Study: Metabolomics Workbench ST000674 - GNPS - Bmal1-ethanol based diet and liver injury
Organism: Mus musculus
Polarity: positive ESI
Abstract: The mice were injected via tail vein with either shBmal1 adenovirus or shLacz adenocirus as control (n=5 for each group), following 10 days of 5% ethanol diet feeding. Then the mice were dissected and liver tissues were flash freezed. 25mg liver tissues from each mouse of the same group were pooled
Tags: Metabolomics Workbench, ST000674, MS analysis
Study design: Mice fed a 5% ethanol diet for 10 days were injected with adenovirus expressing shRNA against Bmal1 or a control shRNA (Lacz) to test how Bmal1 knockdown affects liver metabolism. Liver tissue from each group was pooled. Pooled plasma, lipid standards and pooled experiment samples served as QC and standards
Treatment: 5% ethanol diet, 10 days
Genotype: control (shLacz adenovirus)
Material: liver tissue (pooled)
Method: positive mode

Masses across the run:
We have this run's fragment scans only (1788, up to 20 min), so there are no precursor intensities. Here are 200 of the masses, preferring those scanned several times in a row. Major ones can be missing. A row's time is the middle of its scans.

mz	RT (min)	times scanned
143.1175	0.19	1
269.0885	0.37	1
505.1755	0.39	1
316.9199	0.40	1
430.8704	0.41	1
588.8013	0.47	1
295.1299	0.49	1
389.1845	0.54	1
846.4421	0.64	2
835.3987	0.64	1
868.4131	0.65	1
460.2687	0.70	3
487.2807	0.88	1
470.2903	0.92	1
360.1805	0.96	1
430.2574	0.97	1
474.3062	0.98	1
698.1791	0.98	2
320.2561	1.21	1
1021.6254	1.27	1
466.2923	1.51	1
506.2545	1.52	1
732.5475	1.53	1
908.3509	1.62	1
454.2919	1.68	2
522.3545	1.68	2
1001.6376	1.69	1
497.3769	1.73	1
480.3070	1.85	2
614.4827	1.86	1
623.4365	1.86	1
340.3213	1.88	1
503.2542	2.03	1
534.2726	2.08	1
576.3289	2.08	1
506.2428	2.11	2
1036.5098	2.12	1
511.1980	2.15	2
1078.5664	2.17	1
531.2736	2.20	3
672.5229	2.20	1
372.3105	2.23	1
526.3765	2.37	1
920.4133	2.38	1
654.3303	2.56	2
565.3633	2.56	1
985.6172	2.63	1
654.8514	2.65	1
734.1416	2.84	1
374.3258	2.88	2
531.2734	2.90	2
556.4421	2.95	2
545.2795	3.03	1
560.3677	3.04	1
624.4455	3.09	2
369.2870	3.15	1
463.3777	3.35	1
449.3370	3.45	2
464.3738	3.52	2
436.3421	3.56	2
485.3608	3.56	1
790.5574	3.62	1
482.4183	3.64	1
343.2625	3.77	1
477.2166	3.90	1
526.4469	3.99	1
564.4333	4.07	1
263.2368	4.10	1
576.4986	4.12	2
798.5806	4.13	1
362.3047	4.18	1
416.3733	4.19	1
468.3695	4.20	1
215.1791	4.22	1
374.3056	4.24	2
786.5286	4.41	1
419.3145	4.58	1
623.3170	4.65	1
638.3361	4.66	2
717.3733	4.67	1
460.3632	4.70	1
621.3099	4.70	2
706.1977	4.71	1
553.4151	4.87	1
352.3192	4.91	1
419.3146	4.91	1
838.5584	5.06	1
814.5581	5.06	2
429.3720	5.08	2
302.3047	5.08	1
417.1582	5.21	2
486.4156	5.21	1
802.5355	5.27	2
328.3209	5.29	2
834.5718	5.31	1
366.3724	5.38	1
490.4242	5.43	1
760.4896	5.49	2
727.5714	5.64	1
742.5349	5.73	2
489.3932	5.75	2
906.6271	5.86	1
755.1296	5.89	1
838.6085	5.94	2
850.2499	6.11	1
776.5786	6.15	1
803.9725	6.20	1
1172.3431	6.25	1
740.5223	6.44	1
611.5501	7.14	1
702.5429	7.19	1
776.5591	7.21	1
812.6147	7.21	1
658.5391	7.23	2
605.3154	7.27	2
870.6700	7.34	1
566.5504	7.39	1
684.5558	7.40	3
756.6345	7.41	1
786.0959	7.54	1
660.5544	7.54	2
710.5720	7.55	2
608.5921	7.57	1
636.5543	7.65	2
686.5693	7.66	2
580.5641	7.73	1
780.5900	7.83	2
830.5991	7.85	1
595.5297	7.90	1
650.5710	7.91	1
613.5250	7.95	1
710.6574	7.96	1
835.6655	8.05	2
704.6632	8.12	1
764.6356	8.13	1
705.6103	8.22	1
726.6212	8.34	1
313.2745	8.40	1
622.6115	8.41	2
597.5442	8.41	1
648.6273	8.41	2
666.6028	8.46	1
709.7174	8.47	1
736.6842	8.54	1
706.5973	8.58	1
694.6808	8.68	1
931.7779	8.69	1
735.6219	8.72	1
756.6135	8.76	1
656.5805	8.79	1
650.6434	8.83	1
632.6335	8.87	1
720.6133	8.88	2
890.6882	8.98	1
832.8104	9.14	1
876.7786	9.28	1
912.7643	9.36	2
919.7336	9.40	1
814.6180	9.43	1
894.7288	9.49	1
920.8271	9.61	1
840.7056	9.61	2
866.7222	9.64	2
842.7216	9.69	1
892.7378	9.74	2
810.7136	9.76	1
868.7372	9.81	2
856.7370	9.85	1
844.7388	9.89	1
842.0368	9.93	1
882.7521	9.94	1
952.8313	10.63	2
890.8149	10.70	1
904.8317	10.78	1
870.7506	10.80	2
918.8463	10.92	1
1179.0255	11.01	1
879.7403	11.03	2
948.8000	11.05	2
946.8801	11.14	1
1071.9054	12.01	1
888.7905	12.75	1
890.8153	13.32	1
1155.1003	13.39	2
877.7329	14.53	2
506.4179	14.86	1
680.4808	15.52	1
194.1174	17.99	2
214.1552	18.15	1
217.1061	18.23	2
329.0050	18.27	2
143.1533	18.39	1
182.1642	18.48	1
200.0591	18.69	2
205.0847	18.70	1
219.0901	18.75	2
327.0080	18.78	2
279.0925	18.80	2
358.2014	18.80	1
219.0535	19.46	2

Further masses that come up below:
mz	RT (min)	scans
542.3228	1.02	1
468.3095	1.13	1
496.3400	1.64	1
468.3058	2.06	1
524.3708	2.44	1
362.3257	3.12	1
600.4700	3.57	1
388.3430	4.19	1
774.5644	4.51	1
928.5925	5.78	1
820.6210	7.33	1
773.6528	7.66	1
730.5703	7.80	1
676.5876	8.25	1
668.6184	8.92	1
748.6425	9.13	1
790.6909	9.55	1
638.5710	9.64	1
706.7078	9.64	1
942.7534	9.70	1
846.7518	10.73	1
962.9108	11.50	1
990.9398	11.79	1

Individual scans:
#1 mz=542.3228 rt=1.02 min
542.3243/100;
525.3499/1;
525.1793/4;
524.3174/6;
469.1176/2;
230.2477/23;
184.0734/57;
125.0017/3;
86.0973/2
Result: Likely the lipid LPC 20:5 (C28H48NO7P, [M+H]+).
Annotated peaks: 184.0734 C5H15NO4P+; 230.2477 C14H32NO+; 524.3174 C28H47NO6P+ (loss of H2O); 542.3243 precursor

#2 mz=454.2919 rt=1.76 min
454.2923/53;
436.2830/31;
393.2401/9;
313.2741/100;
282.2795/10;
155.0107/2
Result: Lipid: LPE 16:0 (C21H44NO7P, [M+H]+).
Annotated peaks: 282.2795 C18H36NO+; 313.2741 C19H37O3+; 393.2401 C19H38O6P+ (loss of C2H7NO); 436.2830 C21H43NO6P+ (loss of H2O); 454.2923 precursor

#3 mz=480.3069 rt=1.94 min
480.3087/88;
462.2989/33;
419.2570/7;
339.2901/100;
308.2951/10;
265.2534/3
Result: Lipid: LPE 18:1 (C23H46NO7P, [M+H]+).
Annotated peaks: 308.2951 C20H38NO+; 339.2901 C21H39O3+; 419.2570 C21H40O6P+ (loss of C2H7NO); 462.2989 C23H45NO6P+ (loss of H2O); 480.3087 precursor

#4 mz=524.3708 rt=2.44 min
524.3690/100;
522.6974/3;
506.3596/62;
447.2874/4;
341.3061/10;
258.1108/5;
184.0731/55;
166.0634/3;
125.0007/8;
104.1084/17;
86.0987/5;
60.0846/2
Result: LPC 18:0, C26H54NO7P, [M+H]+; lysophosphatidylcholine by its class-specific fragments. The spectrum gives chain length, not branching or attachment site.
Annotated peaks: 125.0007 C2H6O4P+; 166.0634 C5H13NO3P+; 184.0731 C5H15NO4P+; 258.1108 C8H21NO6P+; 341.3061 C21H41O3+; 447.2874 C23H44O6P+; 506.3596 C26H53NO6P+ (loss of H2O); 524.3690 precursor

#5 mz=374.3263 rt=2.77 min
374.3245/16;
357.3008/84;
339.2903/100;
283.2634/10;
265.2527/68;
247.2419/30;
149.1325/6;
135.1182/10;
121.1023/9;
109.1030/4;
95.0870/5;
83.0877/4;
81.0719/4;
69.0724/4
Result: [M+NH4]+ of MG 18:1, C21H40O4.
Annotated peaks: 121.1023 C9H13+; 149.1325 C11H17+; 247.2419 C18H31+; 265.2527 C18H33O+; 283.2634 C18H35O2+ (loss of C3H9NO2); 339.2903 C21H39O3+ (loss of H2O + NH3); 357.3008 C21H41O4+ (loss of NH3); 374.3245 precursor

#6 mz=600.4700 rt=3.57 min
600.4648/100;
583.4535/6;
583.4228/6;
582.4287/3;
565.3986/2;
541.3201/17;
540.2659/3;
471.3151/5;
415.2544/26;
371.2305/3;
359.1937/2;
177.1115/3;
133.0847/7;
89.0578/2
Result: [M+NH4]+ of C30H62O10; a weak lead is Polidocanol, CCCCCCCCCCCCOCCOCCOCCOCCOCCOCCOCCOCCOCCO or something close to it.

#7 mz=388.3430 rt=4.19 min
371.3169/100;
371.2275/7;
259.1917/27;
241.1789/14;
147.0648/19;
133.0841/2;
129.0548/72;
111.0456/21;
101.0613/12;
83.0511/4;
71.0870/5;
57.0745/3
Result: Likely Di(2-ethylhexyl) adipate, CCCCC(CC)COC(=O)CCCCC(=O)OCC(CC)CCCC (C22H42O4, [M+NH4]+).
Chance of each structure for C22H42O4 [M+NH4]+: Di(2-ethylhexyl) adipate, CCCCC(CC)COC(=O)CCCCC(=O)OCC(CC)CCCC: 85%; Dioctyl adipate, CCCCCCCCOC(=O)CCCCC(=O)OCCCCCCCC: 7%; other: 8%
Annotated peaks: 129.0548 C6H9O3+; 147.0648 C6H11O4+; 259.1917 C14H27O4+; 371.3169 C22H43O4+ (loss of NH3)

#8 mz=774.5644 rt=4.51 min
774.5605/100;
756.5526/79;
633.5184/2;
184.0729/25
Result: A weak lead: PC 34:2;O, C42H80NO9P, [M+H]+. This scan alone may not settle the call.
Annotated peaks: 184.0729 C5H15NO4P+; 756.5526 C42H79NO8P+ (loss of H2O); 774.5605 precursor

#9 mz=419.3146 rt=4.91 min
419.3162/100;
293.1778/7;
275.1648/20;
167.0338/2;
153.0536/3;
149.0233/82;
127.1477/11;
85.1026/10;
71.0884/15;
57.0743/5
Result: Likely Diisononyl phthalate, CC(C)CCCCCCOC(=O)c1ccccc1C(=O)OCCCCCCC(C)C or a close isomer (C26H42O4, [M+H]+).
Annotated peaks: 127.1477 C9H19+; 149.0233 C8H5O3+; 275.1648 C17H23O3+; 419.3162 precursor

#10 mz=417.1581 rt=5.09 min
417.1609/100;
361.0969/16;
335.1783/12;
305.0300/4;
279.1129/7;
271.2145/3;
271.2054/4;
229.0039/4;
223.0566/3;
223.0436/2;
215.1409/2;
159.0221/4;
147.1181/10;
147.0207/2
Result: Likely CC(C)(C)c1ccc(OP2OCC3(COP(O)OC3)CO2)c(C(C)(C)C)c1 (C19H30O6P2, [M+H]+). Likely class: Benzene and substituted derivatives.
Chance of each structure for C19H30O6P2 [M+H]+: CC(C)(C)c1ccc(OP2OCC3(COP(O)OC3)CO2)c(C(C)(C)C)c1: 77%; other: 23%
Annotated peaks: 147.0207 C5H8O3P+; 335.1783 C19H28O3P+ (loss of H3O3P); 361.0969 C15H23O6P2+ (loss of C4H8); 417.1609 precursor

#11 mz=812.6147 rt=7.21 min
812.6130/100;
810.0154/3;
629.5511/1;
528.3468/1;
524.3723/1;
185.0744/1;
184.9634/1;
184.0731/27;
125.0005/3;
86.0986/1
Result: Fragments are those of a phosphatidylcholine. Mass fits PC 38:3, C46H86NO8P, as [M+H]+.
Annotated peaks: 125.0005 C2H6O4P+; 184.0731 C5H15NO4P+; 524.3723 C26H55NO7P+; 812.6130 precursor

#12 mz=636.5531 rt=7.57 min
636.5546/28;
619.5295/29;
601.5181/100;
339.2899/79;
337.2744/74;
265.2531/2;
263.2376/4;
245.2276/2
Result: Fragments are those of a diacylglycerol. Mass fits DG 18:1_18:2, C39H70O5, as [M+NH4]+. Chain lengths come from the fragments; sn-positions and double-bond positions are open.
Annotated peaks: 263.2376 C18H31O+; 337.2744 C21H37O3+; 339.2899 C21H39O3+; 601.5181 C39H69O4+ (loss of H2O + NH3); 619.5295 C39H71O5+ (loss of NH3); 636.5546 precursor

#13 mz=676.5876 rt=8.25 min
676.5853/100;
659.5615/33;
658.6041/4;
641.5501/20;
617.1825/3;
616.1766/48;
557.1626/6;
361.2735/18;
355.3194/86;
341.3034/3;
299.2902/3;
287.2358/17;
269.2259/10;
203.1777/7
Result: The fragments point to diacylglycerol: DG 19:0_20:4, C42H74O5, [M+NH4]+.
Annotated peaks: 269.2259 C20H29+; 287.2358 C20H31O+; 355.3194 C22H43O3+; 361.2735 C23H37O3+; 641.5501 C42H73O4+ (loss of H2O + NH3); 659.5615 C42H75O5+ (loss of NH3); 676.5853 precursor

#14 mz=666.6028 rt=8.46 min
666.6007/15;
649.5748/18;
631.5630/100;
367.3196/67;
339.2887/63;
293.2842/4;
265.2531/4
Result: Lipid: DG 18:1_20:1 (C41H76O5, [M+NH4]+).
Annotated peaks: 293.2842 C20H37O+; 339.2887 C21H39O3+; 367.3196 C23H43O3+; 631.5630 C41H75O4+ (loss of H2O + NH3); 649.5748 C41H77O5+ (loss of NH3); 666.6007 precursor

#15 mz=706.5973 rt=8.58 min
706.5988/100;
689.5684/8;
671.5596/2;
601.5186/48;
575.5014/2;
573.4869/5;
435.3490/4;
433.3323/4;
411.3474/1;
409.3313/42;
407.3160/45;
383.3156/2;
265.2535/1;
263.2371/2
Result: triacylglycerol; TG 40:3; C43H76O6; [M+NH4]+.
Annotated peaks: 263.2371 C18H31O+; 407.3160 C25H43O4+; 409.3313 C25H45O4+; 433.3323 C27H45O4+; 435.3490 C27H47O4+; 573.4869 C37H65O4+; 601.5186 C39H69O4+; 689.5684 C43H77O6+ (loss of NH3); 706.5988 precursor

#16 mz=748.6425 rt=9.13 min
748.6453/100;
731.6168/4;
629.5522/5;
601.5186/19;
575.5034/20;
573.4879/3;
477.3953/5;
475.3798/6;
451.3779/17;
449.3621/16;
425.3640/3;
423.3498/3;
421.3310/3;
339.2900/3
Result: [M+NH4]+ of TG 43:3, C46H82O6 (rule-based lipid annotation). Only the total of carbons and double bonds is known.
Annotated peaks: 339.2900 C21H39O3+; 421.3310 C26H45O4+; 423.3498 C26H47O4+; 425.3640 C26H49O4+; 449.3621 C28H49O4+; 451.3779 C28H51O4+; 475.3798 C30H51O4+; 477.3953 C30H53O4+; 573.4879 C37H65O4+; 575.5034 C37H67O4+; 601.5186 C39H69O4+; 629.5522 C41H73O4+; 731.6168 C46H83O6+ (loss of NH3); 748.6453 precursor

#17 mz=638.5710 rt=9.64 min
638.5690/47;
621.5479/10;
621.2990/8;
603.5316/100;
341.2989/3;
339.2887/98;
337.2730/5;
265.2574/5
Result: Level 3: DG 18:1_18:1 | C39H72O5 | [M+NH4]+.
Annotated peaks: 337.2730 C21H37O3+; 339.2887 C21H39O3+; 603.5316 C39H71O4+ (loss of H2O + NH3); 621.5479 C39H73O5+ (loss of NH3); 638.5690 precursor

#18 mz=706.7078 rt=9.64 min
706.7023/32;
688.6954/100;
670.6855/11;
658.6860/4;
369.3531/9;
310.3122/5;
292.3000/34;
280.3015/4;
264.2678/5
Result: A weak lead: Cer 46:1;O2, C46H91NO3, [M+H]+.
Annotated peaks: 264.2678 C18H34N+; 292.3000 C20H38N+; 310.3122 C20H40NO+; 369.3531 C27H45+; 658.6860 C45H88NO+ (loss of CH4O2); 670.6855 C46H88NO+ (loss of 2 H2O); 688.6954 C46H90NO2+ (loss of H2O); 706.7023 precursor

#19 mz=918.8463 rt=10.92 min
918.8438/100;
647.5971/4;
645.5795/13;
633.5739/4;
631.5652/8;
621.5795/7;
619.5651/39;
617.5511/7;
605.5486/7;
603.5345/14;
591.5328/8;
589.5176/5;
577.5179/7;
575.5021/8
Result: [M+NH4]+ of TG 55:2, C58H108O6 (rule-based lipid annotation).
Annotated peaks: 575.5021 C37H67O4+; 577.5179 C37H69O4+; 589.5176 C38H69O4+; 591.5328 C38H71O4+; 603.5345 C39H71O4+; 605.5486 C39H73O4+; 617.5511 C40H73O4+; 619.5651 C40H75O4+; 621.5795 C40H77O4+; 631.5652 C41H75O4+; 633.5739 C40H75NO4+•; 645.5795 C42H77O4+; 647.5971 C42H79O4+; 918.8438 precursor

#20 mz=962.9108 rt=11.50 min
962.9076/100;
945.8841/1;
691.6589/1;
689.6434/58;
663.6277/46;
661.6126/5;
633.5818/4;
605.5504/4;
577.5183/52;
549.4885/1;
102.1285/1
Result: triacylglycerol; TG 58:1; C61H116O6; [M+NH4]+.
Annotated peaks: 577.5183 C37H69O4+; 605.5504 C39H73O4+; 633.5818 C41H77O4+; 661.6126 C43H81O4+; 663.6277 C43H83O4+; 689.6434 C45H85O4+; 962.9076 precursor

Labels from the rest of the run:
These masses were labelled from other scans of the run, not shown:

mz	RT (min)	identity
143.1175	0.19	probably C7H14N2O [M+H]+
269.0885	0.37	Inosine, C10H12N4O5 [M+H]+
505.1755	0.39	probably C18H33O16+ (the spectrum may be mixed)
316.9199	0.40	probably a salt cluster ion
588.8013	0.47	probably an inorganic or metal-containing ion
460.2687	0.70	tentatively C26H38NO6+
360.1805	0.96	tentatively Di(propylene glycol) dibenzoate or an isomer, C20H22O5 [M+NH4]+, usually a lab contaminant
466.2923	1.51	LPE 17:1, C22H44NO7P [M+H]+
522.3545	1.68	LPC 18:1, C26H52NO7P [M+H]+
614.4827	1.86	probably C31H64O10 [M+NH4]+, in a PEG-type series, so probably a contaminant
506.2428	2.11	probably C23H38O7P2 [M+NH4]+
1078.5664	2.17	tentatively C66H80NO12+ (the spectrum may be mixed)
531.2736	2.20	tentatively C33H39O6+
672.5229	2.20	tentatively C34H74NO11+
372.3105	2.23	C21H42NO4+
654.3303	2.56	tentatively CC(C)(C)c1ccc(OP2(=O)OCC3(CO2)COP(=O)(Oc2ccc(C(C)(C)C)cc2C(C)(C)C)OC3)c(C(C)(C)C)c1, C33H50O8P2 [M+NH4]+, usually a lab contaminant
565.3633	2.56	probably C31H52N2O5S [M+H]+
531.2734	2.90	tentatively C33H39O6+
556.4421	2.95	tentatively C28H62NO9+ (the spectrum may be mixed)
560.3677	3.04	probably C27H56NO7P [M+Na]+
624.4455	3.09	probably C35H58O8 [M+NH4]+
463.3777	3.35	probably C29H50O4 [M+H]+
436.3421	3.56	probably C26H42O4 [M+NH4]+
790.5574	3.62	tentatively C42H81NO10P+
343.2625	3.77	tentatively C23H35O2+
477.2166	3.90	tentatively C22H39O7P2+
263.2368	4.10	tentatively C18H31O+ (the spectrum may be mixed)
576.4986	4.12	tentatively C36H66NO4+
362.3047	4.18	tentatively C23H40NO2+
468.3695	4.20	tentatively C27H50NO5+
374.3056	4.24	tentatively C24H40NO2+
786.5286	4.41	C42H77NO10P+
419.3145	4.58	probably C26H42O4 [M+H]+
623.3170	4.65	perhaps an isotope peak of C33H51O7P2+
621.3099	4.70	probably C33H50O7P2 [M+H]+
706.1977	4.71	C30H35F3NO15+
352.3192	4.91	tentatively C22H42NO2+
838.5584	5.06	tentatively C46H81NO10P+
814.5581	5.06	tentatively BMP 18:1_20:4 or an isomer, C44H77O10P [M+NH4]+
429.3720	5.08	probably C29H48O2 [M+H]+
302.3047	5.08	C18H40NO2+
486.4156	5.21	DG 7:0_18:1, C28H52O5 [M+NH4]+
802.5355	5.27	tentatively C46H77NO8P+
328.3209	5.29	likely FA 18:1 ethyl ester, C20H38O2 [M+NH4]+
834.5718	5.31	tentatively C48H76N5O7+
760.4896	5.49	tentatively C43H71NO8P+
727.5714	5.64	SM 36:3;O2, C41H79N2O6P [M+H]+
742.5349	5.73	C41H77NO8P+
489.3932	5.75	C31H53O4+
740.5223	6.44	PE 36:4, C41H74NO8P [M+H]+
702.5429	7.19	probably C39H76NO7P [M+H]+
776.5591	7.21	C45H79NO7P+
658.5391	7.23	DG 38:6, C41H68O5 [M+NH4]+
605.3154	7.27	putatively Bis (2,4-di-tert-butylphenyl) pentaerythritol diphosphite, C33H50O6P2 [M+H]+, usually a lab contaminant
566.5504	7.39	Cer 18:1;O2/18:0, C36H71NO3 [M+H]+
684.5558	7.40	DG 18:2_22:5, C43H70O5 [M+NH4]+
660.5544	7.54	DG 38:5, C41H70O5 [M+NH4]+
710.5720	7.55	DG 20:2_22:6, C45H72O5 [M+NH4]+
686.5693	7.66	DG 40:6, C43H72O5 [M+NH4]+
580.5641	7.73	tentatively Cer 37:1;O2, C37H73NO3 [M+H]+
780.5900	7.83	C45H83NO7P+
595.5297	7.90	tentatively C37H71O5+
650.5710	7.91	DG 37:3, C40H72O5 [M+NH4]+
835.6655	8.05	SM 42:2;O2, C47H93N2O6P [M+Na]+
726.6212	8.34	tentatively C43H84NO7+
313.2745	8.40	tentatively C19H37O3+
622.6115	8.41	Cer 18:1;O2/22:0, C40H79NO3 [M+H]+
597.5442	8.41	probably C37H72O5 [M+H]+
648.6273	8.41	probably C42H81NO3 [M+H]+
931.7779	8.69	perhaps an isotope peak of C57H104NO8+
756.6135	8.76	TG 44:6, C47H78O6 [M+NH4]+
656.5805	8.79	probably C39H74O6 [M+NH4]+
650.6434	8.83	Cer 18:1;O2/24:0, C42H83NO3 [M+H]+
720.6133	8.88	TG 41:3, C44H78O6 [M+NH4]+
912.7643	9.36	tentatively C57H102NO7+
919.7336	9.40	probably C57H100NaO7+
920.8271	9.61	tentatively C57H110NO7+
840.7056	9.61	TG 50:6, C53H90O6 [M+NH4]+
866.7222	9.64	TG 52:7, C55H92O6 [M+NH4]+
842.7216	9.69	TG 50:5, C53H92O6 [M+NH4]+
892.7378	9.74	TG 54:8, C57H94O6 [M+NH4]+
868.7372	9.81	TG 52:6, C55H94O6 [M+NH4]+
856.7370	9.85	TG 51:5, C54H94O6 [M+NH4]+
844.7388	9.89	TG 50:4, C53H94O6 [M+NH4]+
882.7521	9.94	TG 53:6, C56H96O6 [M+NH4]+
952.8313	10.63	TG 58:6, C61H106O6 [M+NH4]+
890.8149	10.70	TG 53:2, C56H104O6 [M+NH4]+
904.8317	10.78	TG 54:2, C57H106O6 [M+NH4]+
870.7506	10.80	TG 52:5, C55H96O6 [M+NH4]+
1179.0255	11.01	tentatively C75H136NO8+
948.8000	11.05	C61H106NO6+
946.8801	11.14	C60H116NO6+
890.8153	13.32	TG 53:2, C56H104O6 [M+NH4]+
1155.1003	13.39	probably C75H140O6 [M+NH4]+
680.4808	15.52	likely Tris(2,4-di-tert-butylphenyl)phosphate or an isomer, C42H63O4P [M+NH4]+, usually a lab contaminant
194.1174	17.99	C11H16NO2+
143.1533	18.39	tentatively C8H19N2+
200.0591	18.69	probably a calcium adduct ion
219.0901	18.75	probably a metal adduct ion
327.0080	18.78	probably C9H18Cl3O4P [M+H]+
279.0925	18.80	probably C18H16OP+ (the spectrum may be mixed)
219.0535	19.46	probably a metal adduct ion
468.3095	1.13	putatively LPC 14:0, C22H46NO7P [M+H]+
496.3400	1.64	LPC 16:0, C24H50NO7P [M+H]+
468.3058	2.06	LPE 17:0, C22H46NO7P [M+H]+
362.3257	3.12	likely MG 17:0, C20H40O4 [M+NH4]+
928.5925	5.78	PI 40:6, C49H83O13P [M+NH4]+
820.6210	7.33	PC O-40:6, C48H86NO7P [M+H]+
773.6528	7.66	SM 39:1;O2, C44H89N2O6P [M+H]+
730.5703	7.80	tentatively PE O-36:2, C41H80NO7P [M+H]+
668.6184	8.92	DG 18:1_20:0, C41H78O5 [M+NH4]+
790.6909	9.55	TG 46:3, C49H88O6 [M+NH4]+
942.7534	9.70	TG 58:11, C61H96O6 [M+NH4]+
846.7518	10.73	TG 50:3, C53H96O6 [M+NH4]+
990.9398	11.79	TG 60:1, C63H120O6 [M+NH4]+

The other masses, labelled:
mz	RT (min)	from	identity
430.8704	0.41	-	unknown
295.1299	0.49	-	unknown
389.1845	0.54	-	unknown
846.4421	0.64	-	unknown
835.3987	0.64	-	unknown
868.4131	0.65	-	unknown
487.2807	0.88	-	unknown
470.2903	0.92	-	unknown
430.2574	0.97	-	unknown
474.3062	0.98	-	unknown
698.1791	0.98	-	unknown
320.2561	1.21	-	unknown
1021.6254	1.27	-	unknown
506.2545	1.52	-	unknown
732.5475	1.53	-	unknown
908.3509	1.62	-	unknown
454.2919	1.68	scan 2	LPE 16:0, C21H44NO7P [M+H]+
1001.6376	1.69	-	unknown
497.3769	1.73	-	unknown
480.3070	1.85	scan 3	LPE 18:1, C23H46NO7P [M+H]+
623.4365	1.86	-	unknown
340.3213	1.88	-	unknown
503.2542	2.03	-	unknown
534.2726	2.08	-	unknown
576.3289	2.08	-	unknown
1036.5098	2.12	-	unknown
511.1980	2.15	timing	probably [M+Na]+ of the molecule that gives 506.2428 (C23H38O7P2)
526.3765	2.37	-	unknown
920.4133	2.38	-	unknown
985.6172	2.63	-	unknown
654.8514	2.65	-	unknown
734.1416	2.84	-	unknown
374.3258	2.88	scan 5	MG 18:1, C21H40O4 [M+NH4]+
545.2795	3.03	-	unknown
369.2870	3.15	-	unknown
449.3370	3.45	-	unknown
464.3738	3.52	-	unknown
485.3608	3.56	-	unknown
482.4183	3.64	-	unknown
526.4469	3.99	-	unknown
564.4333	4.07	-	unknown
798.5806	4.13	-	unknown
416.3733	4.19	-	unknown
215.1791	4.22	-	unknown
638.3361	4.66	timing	probably [M+NH4]+ of the molecule that gives 621.3099 (C33H50O7P2)
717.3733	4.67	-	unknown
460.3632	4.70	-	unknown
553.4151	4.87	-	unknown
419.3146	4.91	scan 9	likely Diisononyl phthalate or an isomer, C26H42O4 [M+H]+, usually a lab contaminant
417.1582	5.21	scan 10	likely CC(C)(C)c1ccc(OP2OCC3(COP(O)OC3)CO2)c(C(C)(C)C)c1, C19H30O6P2 [M+H]+, usually a lab contaminant
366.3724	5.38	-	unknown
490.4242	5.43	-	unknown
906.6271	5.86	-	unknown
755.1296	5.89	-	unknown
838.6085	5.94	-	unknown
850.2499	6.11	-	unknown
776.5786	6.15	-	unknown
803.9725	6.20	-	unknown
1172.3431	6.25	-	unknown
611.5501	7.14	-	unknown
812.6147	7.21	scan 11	PC 38:3, C46H86NO8P [M+H]+
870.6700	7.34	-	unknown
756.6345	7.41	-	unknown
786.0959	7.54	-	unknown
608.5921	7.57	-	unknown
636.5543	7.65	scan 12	DG 18:1_18:2, C39H70O5 [M+NH4]+
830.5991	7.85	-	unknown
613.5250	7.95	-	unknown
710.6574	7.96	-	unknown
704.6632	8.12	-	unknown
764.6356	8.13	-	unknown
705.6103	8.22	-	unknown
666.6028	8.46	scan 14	DG 18:1_20:1, C41H76O5 [M+NH4]+
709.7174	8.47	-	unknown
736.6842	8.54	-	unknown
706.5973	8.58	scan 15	TG 40:3, C43H76O6 [M+NH4]+
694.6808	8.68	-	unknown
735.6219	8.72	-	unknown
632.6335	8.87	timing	probably [M+H-H2O]+ of the molecule that gives 650.6434 (Cer 18:1;O2/24:0)
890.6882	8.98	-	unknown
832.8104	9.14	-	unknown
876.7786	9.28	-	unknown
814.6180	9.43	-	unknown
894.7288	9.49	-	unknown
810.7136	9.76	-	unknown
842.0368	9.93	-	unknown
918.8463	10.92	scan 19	TG 55:2, C58H108O6 [M+NH4]+
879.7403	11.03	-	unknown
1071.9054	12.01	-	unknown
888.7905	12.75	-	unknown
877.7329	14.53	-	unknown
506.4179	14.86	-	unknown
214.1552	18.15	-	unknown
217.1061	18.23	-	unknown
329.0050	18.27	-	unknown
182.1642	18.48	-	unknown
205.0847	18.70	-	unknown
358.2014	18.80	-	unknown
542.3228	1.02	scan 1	likely LPC 20:5, C28H48NO7P [M+H]+
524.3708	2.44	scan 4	LPC 18:0, C26H54NO7P [M+H]+
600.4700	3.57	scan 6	tentatively Polidocanol or an isomer, C30H62O10 [M+NH4]+, usually a lab contaminant
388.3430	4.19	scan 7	likely Di(2-ethylhexyl) adipate, C22H42O4 [M+NH4]+, usually a lab contaminant
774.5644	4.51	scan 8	tentatively PC 34:2;O, C42H80NO9P [M+H]+
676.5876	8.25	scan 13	DG 19:0_20:4, C42H74O5 [M+NH4]+
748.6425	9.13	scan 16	TG 43:3, C46H82O6 [M+NH4]+
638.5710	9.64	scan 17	DG 18:1_18:1, C39H72O5 [M+NH4]+
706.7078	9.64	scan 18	tentatively Cer 46:1;O2, C46H91NO3 [M+H]+
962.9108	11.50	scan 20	TG 58:1, C61H116O6 [M+NH4]+

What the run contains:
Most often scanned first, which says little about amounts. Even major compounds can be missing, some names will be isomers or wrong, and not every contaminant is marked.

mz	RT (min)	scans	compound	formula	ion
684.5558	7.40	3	DG 18:2_22:5	C43H70O5	[M+NH4]+
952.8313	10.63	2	TG 58:6	C61H106O6	[M+NH4]+
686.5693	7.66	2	DG 40:6	C43H72O5	[M+NH4]+
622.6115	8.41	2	Cer 18:1;O2/22:0	C40H79NO3	[M+H]+
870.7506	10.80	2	TG 52:5	C55H96O6	[M+NH4]+
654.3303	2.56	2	tentatively CC(C)(C)c1ccc(OP2(=O)OCC3(CO2)COP(=O)(Oc2ccc(C(C)(C)C)cc2C(C)(C)C)OC3)c(C(C)(C)C)c1, usually a lab contaminant	C33H50O8P2	[M+NH4]+
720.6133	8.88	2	TG 41:3	C44H78O6	[M+NH4]+
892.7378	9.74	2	TG 54:8	C57H94O6	[M+NH4]+
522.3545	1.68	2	LPC 18:1	C26H52NO7P	[M+H]+
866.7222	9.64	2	TG 52:7	C55H92O6	[M+NH4]+
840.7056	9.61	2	TG 50:6	C53H90O6	[M+NH4]+
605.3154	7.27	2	putatively Bis (2,4-di-tert-butylphenyl) pentaerythritol diphosphite, usually a lab contaminant	C33H50O6P2	[M+H]+
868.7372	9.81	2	TG 52:6	C55H94O6	[M+NH4]+
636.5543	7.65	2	DG 18:1_18:2	C39H70O5	[M+NH4]+
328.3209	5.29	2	likely FA 18:1 ethyl ester	C20H38O2	[M+NH4]+
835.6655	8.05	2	SM 42:2;O2	C47H93N2O6P	[M+Na]+
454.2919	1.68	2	LPE 16:0	C21H44NO7P	[M+H]+
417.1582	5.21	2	likely CC(C)(C)c1ccc(OP2OCC3(COP(O)OC3)CO2)c(C(C)(C)C)c1, usually a lab contaminant	C19H30O6P2	[M+H]+
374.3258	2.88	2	MG 18:1	C21H40O4	[M+NH4]+
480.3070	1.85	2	LPE 18:1	C23H46NO7P	[M+H]+
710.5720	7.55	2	DG 20:2_22:6	C45H72O5	[M+NH4]+
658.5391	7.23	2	DG 38:6	C41H68O5	[M+NH4]+
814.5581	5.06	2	tentatively BMP 18:1_20:4 or an isomer	C44H77O10P	[M+NH4]+
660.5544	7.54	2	DG 38:5	C41H70O5	[M+NH4]+
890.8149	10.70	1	TG 53:2	C56H104O6	[M+NH4]+
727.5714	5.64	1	SM 36:3;O2	C41H79N2O6P	[M+H]+
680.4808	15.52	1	likely Tris(2,4-di-tert-butylphenyl)phosphate or an isomer, usually a lab contaminant	C42H63O4P	[M+NH4]+
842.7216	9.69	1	TG 50:5	C53H92O6	[M+NH4]+
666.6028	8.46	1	DG 18:1_20:1	C41H76O5	[M+NH4]+
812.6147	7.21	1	PC 38:3	C46H86NO8P	[M+H]+
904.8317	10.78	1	TG 54:2	C57H106O6	[M+NH4]+
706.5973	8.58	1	TG 40:3	C43H76O6	[M+NH4]+
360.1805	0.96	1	tentatively Di(propylene glycol) dibenzoate or an isomer, usually a lab contaminant	C20H22O5	[M+NH4]+
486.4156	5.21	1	DG 7:0_18:1	C28H52O5	[M+NH4]+
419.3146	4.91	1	likely Diisononyl phthalate or an isomer, usually a lab contaminant	C26H42O4	[M+H]+
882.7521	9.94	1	TG 53:6	C56H96O6	[M+NH4]+
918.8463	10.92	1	TG 55:2	C58H108O6	[M+NH4]+
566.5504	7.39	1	Cer 18:1;O2/18:0	C36H71NO3	[M+H]+
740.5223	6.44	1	PE 36:4	C41H74NO8P	[M+H]+
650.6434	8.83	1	Cer 18:1;O2/24:0	C42H83NO3	[M+H]+
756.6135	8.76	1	TG 44:6	C47H78O6	[M+NH4]+
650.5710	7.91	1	DG 37:3	C40H72O5	[M+NH4]+
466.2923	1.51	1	LPE 17:1	C22H44NO7P	[M+H]+
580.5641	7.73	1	tentatively Cer 37:1;O2	C37H73NO3	[M+H]+
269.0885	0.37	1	Inosine	C10H12N4O5	[M+H]+
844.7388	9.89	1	TG 50:4	C53H94O6	[M+NH4]+
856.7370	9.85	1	TG 51:5	C54H94O6	[M+NH4]+
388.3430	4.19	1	likely Di(2-ethylhexyl) adipate, usually a lab contaminant	C22H42O4	[M+NH4]+
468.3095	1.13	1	putatively LPC 14:0	C22H46NO7P	[M+H]+
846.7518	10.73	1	TG 50:3	C53H96O6	[M+NH4]+
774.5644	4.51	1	tentatively PC 34:2;O	C42H80NO9P	[M+H]+
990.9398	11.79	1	TG 60:1	C63H120O6	[M+NH4]+
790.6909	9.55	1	TG 46:3	C49H88O6	[M+NH4]+
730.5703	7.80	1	tentatively PE O-36:2	C41H80NO7P	[M+H]+
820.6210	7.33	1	PC O-40:6	C48H86NO7P	[M+H]+
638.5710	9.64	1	DG 18:1_18:1	C39H72O5	[M+NH4]+
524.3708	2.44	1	LPC 18:0	C26H54NO7P	[M+H]+
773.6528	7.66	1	SM 39:1;O2	C44H89N2O6P	[M+H]+
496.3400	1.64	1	LPC 16:0	C24H50NO7P	[M+H]+
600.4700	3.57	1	tentatively Polidocanol or an isomer, usually a lab contaminant	C30H62O10	[M+NH4]+
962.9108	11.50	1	TG 58:1	C61H116O6	[M+NH4]+
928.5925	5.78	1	PI 40:6	C49H83O13P	[M+NH4]+
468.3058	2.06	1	LPE 17:0	C22H46NO7P	[M+H]+
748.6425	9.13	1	TG 43:3	C46H82O6	[M+NH4]+
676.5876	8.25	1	DG 19:0_20:4	C42H74O5	[M+NH4]+
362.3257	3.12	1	likely MG 17:0	C20H40O4	[M+NH4]+
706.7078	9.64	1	tentatively Cer 46:1;O2	C46H91NO3	[M+H]+
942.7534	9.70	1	TG 58:11	C61H96O6	[M+NH4]+
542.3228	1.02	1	likely LPC 20:5	C28H48NO7P	[M+H]+
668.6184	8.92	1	DG 18:1_20:0	C41H78O5	[M+NH4]+